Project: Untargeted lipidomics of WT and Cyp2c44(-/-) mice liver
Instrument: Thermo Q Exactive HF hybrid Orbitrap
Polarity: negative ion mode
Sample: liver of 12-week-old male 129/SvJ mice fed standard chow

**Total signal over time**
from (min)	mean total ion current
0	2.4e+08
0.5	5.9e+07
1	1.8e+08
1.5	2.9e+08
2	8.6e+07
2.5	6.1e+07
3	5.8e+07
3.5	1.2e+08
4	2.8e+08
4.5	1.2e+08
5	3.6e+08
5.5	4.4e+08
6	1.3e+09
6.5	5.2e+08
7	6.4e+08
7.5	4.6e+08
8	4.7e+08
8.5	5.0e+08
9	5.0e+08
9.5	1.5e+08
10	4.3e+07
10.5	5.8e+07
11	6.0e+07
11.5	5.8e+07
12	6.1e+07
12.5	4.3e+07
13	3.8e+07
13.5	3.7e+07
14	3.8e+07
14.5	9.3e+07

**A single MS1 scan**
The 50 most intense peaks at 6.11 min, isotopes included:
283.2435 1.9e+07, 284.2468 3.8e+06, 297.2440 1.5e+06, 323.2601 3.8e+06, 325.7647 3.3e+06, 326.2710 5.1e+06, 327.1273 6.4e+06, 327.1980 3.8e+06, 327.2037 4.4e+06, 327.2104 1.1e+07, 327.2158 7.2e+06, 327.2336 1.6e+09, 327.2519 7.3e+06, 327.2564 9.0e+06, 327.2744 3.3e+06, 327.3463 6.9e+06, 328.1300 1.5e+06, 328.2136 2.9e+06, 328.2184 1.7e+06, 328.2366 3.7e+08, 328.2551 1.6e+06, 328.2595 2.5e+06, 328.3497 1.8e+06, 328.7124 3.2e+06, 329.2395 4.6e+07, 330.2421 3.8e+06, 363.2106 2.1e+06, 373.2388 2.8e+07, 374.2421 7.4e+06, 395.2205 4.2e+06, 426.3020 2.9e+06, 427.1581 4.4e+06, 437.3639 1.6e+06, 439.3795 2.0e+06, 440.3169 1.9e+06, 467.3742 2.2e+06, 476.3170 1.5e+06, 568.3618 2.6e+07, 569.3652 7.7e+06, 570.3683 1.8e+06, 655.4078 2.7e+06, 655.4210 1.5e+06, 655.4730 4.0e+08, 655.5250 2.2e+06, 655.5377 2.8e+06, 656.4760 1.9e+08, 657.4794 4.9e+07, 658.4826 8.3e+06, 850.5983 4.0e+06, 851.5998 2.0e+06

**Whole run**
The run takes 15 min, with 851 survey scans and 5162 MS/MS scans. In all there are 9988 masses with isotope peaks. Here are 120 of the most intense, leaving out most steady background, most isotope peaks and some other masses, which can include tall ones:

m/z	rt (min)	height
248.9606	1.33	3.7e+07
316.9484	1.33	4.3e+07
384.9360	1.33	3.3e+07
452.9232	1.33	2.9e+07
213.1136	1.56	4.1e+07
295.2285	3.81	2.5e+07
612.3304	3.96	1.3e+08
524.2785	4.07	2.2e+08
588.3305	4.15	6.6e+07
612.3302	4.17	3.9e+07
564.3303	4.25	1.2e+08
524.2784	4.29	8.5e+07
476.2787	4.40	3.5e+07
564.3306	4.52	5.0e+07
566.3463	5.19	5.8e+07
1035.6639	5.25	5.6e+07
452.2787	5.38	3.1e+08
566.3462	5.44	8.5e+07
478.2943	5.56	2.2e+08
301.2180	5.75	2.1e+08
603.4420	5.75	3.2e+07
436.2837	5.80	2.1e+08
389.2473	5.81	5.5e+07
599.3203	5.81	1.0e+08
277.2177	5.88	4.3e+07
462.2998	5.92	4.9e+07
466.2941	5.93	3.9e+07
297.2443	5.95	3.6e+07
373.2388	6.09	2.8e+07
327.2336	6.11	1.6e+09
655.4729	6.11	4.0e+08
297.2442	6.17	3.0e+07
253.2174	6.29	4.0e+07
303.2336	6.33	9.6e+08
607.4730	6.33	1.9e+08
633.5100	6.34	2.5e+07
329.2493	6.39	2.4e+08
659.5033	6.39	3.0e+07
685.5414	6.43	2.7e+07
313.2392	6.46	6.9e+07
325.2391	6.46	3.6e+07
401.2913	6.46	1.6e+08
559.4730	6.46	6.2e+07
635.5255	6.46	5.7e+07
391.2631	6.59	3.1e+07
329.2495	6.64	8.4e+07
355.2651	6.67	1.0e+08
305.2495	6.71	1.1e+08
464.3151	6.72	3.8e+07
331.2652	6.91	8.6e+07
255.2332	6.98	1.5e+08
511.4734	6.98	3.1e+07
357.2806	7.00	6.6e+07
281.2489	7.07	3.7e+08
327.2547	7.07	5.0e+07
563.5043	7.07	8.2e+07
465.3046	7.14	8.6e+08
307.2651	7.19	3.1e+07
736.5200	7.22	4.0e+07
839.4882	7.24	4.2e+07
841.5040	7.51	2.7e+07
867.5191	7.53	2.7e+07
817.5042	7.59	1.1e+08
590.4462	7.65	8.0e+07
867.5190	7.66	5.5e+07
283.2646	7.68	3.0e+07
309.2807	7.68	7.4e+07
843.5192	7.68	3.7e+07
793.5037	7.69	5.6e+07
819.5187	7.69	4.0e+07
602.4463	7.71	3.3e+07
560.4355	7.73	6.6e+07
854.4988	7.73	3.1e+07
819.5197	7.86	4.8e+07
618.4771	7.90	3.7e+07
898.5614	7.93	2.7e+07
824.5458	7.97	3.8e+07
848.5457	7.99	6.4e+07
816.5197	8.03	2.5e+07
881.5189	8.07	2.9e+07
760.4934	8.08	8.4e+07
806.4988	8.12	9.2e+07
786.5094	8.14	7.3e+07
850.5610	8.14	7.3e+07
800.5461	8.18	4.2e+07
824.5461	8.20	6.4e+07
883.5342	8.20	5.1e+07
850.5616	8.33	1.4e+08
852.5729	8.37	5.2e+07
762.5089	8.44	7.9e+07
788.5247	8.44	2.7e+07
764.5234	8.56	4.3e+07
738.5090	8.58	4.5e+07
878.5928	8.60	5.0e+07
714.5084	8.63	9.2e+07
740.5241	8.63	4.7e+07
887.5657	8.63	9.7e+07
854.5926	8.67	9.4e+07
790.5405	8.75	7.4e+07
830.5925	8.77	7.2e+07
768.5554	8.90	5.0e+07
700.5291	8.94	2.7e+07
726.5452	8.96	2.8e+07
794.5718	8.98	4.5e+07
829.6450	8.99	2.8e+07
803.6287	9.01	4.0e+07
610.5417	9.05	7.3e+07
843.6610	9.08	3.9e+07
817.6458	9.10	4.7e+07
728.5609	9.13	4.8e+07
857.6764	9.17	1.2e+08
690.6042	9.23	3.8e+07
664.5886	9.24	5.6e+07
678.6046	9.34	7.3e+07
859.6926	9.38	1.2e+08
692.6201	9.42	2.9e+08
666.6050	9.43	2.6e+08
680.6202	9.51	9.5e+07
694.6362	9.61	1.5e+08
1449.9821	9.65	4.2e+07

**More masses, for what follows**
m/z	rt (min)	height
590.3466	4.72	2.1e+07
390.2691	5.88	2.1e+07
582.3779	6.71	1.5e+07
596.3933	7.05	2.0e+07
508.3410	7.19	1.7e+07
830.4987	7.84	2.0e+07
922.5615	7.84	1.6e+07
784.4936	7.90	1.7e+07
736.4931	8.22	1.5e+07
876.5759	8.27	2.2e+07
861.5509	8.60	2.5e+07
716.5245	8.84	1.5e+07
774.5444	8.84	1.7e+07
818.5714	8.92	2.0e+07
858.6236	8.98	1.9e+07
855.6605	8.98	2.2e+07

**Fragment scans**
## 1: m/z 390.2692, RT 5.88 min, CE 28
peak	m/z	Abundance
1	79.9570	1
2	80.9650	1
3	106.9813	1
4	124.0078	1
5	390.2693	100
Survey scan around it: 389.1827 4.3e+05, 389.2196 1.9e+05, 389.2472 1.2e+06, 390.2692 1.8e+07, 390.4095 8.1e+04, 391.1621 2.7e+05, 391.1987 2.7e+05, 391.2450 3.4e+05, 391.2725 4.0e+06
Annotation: [M-H]- of C20H41NO4S; a weak lead is Tau-C18:0, CCCCCCCCCCCCCCCCCC(=O)NCCS(=O)(=O)O or something close to it. (p = 0.60) Likely class: Fatty Acyls.

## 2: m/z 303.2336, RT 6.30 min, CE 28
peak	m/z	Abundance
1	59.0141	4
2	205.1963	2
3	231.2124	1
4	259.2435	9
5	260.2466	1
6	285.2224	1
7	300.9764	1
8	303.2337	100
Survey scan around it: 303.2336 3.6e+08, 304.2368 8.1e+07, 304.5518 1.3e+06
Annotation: FA 20:4, C20H32O2, [M-H]- (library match). Class: fatty acid.

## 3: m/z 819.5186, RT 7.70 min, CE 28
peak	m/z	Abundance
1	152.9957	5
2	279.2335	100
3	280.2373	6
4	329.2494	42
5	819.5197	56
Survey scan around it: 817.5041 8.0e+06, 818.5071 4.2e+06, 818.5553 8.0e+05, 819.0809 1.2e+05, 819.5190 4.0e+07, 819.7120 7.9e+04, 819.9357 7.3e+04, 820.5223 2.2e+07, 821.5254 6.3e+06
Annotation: Fragments are those of a phosphatidylglycerol (or its isomer BMP). Mass fits PG 18:2_22:5, C46H77O10P, as [M-H]-.

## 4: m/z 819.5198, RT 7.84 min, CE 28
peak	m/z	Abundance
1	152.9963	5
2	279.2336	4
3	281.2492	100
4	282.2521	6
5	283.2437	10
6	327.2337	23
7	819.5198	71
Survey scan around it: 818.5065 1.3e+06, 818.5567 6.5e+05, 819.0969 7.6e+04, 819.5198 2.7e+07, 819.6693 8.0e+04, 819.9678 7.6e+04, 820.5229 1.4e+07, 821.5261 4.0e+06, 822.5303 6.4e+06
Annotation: [M-H]- of PG 18:1_22:6, C46H77O10P (rule-based lipid annotation).

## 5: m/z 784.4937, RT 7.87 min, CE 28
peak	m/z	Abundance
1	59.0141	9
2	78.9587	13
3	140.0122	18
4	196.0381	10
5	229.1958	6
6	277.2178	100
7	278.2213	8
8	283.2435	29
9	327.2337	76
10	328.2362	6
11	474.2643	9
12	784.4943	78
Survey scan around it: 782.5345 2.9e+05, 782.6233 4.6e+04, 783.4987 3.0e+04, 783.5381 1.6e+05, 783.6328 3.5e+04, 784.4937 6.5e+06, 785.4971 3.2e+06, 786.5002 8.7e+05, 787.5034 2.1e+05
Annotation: Lipid: PE 18:3_22:6 (C45H72NO8P, [M-H]-). Double-bond positions are not determined.

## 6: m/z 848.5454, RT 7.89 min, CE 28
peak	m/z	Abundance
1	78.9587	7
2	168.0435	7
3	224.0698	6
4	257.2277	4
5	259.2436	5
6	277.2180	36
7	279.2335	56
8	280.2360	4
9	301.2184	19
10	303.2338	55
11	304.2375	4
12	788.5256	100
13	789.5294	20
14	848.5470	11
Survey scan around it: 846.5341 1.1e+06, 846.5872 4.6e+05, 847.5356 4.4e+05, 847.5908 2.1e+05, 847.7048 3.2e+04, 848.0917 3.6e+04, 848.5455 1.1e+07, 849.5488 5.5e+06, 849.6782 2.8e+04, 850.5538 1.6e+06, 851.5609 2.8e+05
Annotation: phosphatidylcholine; PC 38:7; C46H78NO8P; [M+HCOO]-.

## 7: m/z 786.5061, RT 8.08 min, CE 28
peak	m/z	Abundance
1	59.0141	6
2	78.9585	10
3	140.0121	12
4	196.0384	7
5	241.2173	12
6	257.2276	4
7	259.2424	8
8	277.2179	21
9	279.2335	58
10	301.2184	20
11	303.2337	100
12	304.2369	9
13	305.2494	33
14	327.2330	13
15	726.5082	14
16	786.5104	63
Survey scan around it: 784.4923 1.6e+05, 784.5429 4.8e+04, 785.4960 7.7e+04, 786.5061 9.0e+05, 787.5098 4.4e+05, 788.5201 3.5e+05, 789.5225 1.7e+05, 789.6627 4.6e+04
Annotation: [M-H]- of PE 20:4_20:4, C45H74NO8P (rule-based lipid annotation).

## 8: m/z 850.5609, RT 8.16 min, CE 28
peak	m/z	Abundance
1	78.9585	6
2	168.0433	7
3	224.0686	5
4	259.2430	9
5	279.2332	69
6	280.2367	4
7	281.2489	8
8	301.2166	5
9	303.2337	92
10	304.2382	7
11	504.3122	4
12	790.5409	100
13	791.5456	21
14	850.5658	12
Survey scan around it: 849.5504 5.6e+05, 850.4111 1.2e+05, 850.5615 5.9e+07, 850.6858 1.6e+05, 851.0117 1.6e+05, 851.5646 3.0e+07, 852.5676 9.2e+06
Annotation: The fragments point to phosphatidylcholine: PC 18:2_20:4, C46H80NO8P, [M+HCOO]-. Double-bond positions are not determined.

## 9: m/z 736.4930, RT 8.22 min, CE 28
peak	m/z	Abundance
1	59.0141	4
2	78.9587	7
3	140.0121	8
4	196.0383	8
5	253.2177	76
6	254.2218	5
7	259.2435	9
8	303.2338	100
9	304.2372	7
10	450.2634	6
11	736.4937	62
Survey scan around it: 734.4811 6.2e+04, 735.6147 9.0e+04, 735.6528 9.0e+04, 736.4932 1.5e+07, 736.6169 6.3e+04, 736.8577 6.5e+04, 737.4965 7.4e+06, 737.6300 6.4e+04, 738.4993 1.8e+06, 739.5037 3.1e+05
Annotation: Lipid: PE 16:1_20:4 (C41H72NO8P, [M-H]-).

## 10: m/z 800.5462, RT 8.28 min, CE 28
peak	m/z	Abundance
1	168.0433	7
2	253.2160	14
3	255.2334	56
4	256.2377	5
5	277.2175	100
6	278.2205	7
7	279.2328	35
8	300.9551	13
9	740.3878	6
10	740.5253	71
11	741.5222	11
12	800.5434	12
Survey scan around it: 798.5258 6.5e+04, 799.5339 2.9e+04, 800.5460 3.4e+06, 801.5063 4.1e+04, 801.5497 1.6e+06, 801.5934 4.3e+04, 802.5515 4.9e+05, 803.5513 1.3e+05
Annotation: The fragments point to phosphatidylcholine: PC 16:0_18:3, C42H78NO8P, [M+HCOO]-. Chain lengths come from the fragments; sn-positions and double-bond positions are open.

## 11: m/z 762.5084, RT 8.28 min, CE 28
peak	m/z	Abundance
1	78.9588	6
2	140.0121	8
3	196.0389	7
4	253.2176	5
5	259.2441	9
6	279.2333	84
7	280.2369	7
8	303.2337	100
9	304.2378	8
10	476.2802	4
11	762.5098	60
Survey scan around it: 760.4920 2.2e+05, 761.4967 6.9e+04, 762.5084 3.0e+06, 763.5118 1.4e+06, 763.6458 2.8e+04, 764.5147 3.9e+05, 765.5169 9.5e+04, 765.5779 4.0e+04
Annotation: [M-H]- of PE 18:2_20:4, C43H74NO8P (rule-based lipid annotation).

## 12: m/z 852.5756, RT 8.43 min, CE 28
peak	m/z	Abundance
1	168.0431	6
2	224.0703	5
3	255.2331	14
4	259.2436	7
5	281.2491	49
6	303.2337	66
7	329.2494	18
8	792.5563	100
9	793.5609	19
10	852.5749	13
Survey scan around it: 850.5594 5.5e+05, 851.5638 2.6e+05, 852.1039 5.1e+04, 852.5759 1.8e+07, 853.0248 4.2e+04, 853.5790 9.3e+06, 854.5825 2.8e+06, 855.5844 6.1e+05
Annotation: Fragments are those of a phosphatidylcholine. Mass fits PC 18:1_20:4, C46H82NO8P, as [M+HCOO]-.

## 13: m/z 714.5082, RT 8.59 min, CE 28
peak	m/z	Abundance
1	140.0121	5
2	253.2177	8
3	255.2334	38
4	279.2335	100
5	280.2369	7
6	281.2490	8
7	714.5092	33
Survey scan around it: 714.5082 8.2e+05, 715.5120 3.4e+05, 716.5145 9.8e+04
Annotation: The fragments point to phosphatidylethanolamine: PE 16:0_18:2, C39H74NO8P, [M-H]-.

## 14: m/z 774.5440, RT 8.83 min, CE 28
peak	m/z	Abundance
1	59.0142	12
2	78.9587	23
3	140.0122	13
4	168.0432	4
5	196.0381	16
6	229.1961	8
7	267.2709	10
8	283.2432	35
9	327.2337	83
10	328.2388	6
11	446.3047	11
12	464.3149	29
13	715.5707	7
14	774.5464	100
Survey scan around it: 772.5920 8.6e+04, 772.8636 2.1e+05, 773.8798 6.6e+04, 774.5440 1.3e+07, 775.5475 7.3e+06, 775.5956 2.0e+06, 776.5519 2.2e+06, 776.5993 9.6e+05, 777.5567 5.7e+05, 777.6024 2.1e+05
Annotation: A weak lead: PE O-40:7, C45H78NO7P, [M-H]-. (p = 0.57)

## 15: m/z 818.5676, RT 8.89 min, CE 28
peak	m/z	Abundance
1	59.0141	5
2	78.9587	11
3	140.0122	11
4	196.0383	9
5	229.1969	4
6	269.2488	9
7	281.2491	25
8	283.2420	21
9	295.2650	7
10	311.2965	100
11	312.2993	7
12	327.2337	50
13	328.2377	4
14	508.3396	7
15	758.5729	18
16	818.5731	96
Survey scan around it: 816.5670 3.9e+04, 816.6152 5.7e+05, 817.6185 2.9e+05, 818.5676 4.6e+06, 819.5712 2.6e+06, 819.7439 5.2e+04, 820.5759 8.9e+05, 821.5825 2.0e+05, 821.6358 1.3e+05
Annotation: PE 20:0_22:6, C47H82NO8P, [M-H]-; phosphatidylethanolamine by its class-specific fragments.

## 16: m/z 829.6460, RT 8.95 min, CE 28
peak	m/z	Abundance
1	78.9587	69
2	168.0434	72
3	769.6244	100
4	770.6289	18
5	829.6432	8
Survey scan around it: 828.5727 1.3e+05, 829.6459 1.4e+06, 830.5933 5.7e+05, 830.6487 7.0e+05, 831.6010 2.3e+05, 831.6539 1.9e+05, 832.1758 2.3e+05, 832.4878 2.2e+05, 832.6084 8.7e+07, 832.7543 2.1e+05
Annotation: [M+HCOO]- of SM 40:2;O2, C45H89N2O6P (rule-based lipid annotation).

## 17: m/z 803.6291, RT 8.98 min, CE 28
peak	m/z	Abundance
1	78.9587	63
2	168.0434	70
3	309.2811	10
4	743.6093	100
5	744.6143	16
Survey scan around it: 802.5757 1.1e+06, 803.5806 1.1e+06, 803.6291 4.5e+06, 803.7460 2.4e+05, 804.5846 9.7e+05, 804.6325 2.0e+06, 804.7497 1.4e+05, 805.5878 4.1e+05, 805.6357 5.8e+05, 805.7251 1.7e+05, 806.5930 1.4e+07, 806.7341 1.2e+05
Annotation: sphingomyelin; SM 38:1;O2; C43H87N2O6P; [M+HCOO]-.

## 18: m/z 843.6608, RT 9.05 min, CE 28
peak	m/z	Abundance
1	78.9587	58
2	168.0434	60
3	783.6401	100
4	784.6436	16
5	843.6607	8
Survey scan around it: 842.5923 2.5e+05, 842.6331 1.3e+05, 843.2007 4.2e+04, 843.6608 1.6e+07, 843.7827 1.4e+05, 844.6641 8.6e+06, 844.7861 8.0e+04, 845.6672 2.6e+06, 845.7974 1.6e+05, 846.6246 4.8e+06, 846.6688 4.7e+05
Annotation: sphingomyelin; SM 41:2;O2; C46H91N2O6P; [M+HCOO]-.

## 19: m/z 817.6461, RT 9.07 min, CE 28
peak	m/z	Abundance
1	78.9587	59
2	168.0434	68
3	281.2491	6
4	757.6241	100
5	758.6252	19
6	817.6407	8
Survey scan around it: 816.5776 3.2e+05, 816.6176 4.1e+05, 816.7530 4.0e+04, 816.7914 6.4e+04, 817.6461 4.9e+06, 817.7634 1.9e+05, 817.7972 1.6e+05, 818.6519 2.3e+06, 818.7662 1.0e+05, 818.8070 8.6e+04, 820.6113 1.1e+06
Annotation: [M+HCOO]- of SM 39:1;O2, C44H89N2O6P (rule-based lipid annotation).

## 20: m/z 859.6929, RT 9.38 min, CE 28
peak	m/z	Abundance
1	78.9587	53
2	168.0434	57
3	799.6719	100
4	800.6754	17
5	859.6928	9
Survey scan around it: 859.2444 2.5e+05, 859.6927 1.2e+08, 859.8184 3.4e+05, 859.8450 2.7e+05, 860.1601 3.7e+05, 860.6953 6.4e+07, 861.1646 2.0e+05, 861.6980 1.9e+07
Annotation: sphingomyelin; SM 42:1;O2; C47H95N2O6P; [M+HCOO]-.

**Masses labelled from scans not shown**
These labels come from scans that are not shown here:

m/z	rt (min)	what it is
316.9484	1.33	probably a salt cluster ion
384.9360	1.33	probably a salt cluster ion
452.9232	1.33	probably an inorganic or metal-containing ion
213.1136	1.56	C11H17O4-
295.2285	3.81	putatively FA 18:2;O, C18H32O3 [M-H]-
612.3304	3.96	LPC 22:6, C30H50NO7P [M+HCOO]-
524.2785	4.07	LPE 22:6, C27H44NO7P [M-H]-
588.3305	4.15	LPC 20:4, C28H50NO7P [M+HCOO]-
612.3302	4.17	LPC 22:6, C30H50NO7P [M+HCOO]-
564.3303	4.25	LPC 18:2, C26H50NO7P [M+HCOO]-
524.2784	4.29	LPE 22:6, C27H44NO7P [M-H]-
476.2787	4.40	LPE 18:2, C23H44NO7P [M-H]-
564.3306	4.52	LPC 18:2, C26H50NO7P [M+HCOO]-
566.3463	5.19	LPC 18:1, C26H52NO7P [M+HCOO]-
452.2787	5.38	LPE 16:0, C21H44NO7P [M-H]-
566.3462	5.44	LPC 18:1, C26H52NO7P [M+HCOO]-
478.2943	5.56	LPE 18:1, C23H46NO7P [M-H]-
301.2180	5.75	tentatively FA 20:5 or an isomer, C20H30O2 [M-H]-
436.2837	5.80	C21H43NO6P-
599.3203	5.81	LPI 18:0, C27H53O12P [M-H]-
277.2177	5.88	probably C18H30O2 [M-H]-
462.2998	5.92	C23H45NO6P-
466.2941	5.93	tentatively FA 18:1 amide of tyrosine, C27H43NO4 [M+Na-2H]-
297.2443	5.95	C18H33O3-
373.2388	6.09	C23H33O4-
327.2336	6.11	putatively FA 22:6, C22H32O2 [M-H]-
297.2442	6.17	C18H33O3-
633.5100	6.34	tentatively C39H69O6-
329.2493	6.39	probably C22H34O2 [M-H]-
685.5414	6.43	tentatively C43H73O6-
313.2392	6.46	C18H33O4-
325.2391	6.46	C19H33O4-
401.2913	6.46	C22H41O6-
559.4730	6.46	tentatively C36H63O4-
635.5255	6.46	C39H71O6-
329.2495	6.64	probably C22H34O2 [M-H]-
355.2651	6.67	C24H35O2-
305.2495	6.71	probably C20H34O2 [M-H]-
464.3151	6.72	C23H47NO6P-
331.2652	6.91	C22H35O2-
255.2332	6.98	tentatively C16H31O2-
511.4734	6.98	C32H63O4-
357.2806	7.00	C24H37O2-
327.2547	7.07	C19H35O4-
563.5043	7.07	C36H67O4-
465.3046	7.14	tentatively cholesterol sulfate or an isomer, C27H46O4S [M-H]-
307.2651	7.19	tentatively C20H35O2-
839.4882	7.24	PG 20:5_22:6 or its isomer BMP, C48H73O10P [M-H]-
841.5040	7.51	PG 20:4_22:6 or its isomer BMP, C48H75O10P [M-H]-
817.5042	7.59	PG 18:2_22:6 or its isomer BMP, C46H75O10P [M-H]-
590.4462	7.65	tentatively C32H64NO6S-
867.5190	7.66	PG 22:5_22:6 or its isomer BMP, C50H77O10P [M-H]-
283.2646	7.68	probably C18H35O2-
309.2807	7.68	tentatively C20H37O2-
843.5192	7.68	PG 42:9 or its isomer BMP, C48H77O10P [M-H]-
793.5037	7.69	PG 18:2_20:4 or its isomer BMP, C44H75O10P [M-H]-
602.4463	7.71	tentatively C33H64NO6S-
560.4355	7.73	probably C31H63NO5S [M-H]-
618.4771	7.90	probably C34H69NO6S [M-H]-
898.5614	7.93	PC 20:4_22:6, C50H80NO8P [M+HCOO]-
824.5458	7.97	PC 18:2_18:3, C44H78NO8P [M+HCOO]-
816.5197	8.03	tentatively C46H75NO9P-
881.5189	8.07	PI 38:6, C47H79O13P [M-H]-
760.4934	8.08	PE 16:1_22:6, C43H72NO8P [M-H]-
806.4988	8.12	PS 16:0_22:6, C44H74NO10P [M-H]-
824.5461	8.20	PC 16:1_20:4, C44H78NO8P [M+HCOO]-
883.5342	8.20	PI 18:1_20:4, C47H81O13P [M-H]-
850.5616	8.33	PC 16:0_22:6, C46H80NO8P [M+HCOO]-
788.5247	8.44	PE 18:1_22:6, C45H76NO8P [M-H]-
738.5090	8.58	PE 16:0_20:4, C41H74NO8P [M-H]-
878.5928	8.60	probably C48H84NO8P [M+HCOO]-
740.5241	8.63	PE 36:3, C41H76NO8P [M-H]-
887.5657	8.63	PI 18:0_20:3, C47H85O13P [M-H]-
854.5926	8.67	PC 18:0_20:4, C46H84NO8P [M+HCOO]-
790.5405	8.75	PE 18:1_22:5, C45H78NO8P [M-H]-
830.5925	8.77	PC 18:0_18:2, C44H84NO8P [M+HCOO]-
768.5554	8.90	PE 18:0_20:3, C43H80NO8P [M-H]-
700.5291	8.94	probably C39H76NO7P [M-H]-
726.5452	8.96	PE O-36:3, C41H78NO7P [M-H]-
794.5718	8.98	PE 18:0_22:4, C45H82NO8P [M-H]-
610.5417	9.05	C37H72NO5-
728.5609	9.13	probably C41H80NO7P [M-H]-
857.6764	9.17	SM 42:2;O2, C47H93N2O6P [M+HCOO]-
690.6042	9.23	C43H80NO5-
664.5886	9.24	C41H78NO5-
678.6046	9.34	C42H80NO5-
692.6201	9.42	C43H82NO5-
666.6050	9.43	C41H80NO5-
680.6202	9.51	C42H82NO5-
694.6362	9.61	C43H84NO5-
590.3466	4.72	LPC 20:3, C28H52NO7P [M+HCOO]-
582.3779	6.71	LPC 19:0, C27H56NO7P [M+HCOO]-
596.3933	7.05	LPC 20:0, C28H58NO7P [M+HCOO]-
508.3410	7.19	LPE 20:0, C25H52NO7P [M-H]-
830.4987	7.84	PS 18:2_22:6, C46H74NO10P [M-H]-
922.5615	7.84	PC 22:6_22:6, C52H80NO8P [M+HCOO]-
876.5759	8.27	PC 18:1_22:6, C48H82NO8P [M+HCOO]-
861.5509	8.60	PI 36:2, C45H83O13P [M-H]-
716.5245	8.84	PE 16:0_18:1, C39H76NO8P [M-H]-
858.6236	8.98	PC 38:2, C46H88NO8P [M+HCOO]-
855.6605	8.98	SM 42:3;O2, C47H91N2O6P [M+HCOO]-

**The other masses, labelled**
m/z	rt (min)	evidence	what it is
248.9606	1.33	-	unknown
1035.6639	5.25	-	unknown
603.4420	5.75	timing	probably [2M-H]- of the molecule that gives 301.2180 (tentatively FA 20:5 or an isomer)
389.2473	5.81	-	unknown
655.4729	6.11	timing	probably [2M-H]- of the molecule that gives 327.2336 (putatively FA 22:6)
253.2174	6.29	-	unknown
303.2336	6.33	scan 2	putatively FA 20:4, C20H32O2 [M-H]-
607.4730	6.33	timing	probably [2M-H]- of the molecule that gives 303.2336 (putatively FA 20:4)
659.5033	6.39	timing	probably [2M-H]- of the molecule that gives 329.2493 (C22H34O2)
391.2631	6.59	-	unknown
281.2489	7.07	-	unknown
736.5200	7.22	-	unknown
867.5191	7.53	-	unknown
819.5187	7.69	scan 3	PG 18:2_22:5 or its isomer BMP, C46H77O10P [M-H]-
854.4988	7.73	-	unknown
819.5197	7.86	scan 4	PG 18:1_22:6 or its isomer BMP, C46H77O10P [M-H]-
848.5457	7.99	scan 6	PC 38:7, C46H78NO8P [M+HCOO]-
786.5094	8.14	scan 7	PE 20:4_20:4, C45H74NO8P [M-H]-
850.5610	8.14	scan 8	PC 18:2_20:4, C46H80NO8P [M+HCOO]-
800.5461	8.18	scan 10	PC 16:0_18:3, C42H78NO8P [M+HCOO]-
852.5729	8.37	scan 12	PC 18:1_20:4, C46H82NO8P [M+HCOO]-
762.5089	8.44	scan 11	PE 18:2_20:4, C43H74NO8P [M-H]-
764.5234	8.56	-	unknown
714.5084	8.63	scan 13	PE 16:0_18:2, C39H74NO8P [M-H]-
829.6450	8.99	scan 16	SM 40:2;O2, C45H89N2O6P [M+HCOO]-
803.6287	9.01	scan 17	SM 38:1;O2, C43H87N2O6P [M+HCOO]-
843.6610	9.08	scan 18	SM 41:2;O2, C46H91N2O6P [M+HCOO]-
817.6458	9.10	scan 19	SM 39:1;O2, C44H89N2O6P [M+HCOO]-
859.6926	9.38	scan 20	SM 42:1;O2, C47H95N2O6P [M+HCOO]-
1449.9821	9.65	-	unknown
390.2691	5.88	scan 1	tentatively Tau-C18:0 or an isomer, C20H41NO4S [M-H]-
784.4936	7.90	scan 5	PE 18:3_22:6, C45H72NO8P [M-H]-
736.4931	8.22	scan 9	PE 16:1_20:4, C41H72NO8P [M-H]-
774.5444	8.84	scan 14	tentatively PE O-40:7, C45H78NO7P [M-H]-
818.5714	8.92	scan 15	PE 20:0_22:6, C47H82NO8P [M-H]-

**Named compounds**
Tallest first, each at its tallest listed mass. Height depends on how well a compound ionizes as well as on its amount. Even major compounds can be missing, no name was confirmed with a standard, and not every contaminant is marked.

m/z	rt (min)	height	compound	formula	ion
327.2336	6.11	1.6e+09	putatively FA 22:6	C22H32O2	[M-H]-
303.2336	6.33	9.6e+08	putatively FA 20:4	C20H32O2	[M-H]-
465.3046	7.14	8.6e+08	tentatively cholesterol sulfate or an isomer	C27H46O4S	[M-H]-
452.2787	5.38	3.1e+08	LPE 16:0	C21H44NO7P	[M-H]-
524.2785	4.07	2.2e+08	LPE 22:6	C27H44NO7P	[M-H]-
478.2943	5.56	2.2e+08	LPE 18:1	C23H46NO7P	[M-H]-
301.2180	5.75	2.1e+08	tentatively FA 20:5 or an isomer	C20H30O2	[M-H]-
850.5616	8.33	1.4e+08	PC 16:0_22:6	C46H80NO8P	[M+HCOO]-
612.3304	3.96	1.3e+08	LPC 22:6	C30H50NO7P	[M+HCOO]-
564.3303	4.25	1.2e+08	LPC 18:2	C26H50NO7P	[M+HCOO]-
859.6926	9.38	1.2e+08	SM 42:1;O2	C47H95N2O6P	[M+HCOO]-
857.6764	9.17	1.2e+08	SM 42:2;O2	C47H93N2O6P	[M+HCOO]-
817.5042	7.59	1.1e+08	PG 18:2_22:6 or its isomer BMP	C46H75O10P	[M-H]-
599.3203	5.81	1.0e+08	LPI 18:0	C27H53O12P	[M-H]-
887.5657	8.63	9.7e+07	PI 18:0_20:3	C47H85O13P	[M-H]-
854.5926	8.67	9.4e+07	PC 18:0_20:4	C46H84NO8P	[M+HCOO]-
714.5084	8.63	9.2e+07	PE 16:0_18:2	C39H74NO8P	[M-H]-
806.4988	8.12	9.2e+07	PS 16:0_22:6	C44H74NO10P	[M-H]-
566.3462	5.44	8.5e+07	LPC 18:1	C26H52NO7P	[M+HCOO]-
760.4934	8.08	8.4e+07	PE 16:1_22:6	C43H72NO8P	[M-H]-
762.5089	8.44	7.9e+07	PE 18:2_20:4	C43H74NO8P	[M-H]-
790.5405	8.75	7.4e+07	PE 18:1_22:5	C45H78NO8P	[M-H]-
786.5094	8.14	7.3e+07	PE 20:4_20:4	C45H74NO8P	[M-H]-
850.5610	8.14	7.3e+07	PC 18:2_20:4	C46H80NO8P	[M+HCOO]-
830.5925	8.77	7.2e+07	PC 18:0_18:2	C44H84NO8P	[M+HCOO]-
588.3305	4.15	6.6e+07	LPC 20:4	C28H50NO7P	[M+HCOO]-
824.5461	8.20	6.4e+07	PC 16:1_20:4	C44H78NO8P	[M+HCOO]-
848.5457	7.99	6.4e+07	PC 38:7	C46H78NO8P	[M+HCOO]-
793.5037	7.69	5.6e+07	PG 18:2_20:4 or its isomer BMP	C44H75O10P	[M-H]-
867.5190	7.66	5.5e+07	PG 22:5_22:6 or its isomer BMP	C50H77O10P	[M-H]-
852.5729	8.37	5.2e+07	PC 18:1_20:4	C46H82NO8P	[M+HCOO]-
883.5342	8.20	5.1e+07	PI 18:1_20:4	C47H81O13P	[M-H]-
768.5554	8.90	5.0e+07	PE 18:0_20:3	C43H80NO8P	[M-H]-
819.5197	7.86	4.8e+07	PG 18:1_22:6 or its isomer BMP	C46H77O10P	[M-H]-
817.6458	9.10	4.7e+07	SM 39:1;O2	C44H89N2O6P	[M+HCOO]-
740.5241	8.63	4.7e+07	PE 36:3	C41H76NO8P	[M-H]-
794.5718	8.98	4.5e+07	PE 18:0_22:4	C45H82NO8P	[M-H]-
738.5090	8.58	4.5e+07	PE 16:0_20:4	C41H74NO8P	[M-H]-
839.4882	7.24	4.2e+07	PG 20:5_22:6 or its isomer BMP	C48H73O10P	[M-H]-
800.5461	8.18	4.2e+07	PC 16:0_18:3	C42H78NO8P	[M+HCOO]-
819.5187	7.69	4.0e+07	PG 18:2_22:5 or its isomer BMP	C46H77O10P	[M-H]-
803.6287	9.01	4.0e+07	SM 38:1;O2	C43H87N2O6P	[M+HCOO]-
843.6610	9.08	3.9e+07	SM 41:2;O2	C46H91N2O6P	[M+HCOO]-
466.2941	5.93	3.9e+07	tentatively FA 18:1 amide of tyrosine	C27H43NO4	[M+Na-2H]-
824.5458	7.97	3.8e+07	PC 18:2_18:3	C44H78NO8P	[M+HCOO]-
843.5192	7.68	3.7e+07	PG 42:9 or its isomer BMP	C48H77O10P	[M-H]-
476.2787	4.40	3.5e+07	LPE 18:2	C23H44NO7P	[M-H]-
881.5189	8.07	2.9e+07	PI 38:6	C47H79O13P	[M-H]-
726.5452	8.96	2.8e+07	PE O-36:3	C41H78NO7P	[M-H]-
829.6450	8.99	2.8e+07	SM 40:2;O2	C45H89N2O6P	[M+HCOO]-
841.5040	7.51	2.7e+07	PG 20:4_22:6 or its isomer BMP	C48H75O10P	[M-H]-
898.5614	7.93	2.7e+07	PC 20:4_22:6	C50H80NO8P	[M+HCOO]-
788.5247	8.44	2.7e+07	PE 18:1_22:6	C45H76NO8P	[M-H]-
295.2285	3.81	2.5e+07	putatively FA 18:2;O	C18H32O3	[M-H]-
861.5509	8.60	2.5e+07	PI 36:2	C45H83O13P	[M-H]-
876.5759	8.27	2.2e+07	PC 18:1_22:6	C48H82NO8P	[M+HCOO]-
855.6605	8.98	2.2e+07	SM 42:3;O2	C47H91N2O6P	[M+HCOO]-
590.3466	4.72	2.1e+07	LPC 20:3	C28H52NO7P	[M+HCOO]-
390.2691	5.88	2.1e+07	tentatively Tau-C18:0 or an isomer	C20H41NO4S	[M-H]-
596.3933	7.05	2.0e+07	LPC 20:0	C28H58NO7P	[M+HCOO]-
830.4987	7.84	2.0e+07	PS 18:2_22:6	C46H74NO10P	[M-H]-
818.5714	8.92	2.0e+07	PE 20:0_22:6	C47H82NO8P	[M-H]-
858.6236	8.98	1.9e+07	PC 38:2	C46H88NO8P	[M+HCOO]-
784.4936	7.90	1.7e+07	PE 18:3_22:6	C45H72NO8P	[M-H]-
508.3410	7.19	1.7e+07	LPE 20:0	C25H52NO7P	[M-H]-
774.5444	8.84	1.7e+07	tentatively PE O-40:7	C45H78NO7P	[M-H]-
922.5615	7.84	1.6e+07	PC 22:6_22:6	C52H80NO8P	[M+HCOO]-
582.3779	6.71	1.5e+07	LPC 19:0	C27H56NO7P	[M+HCOO]-
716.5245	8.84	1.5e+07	PE 16:0_18:1	C39H76NO8P	[M-H]-
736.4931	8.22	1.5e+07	PE 16:1_20:4	C41H72NO8P	[M-H]-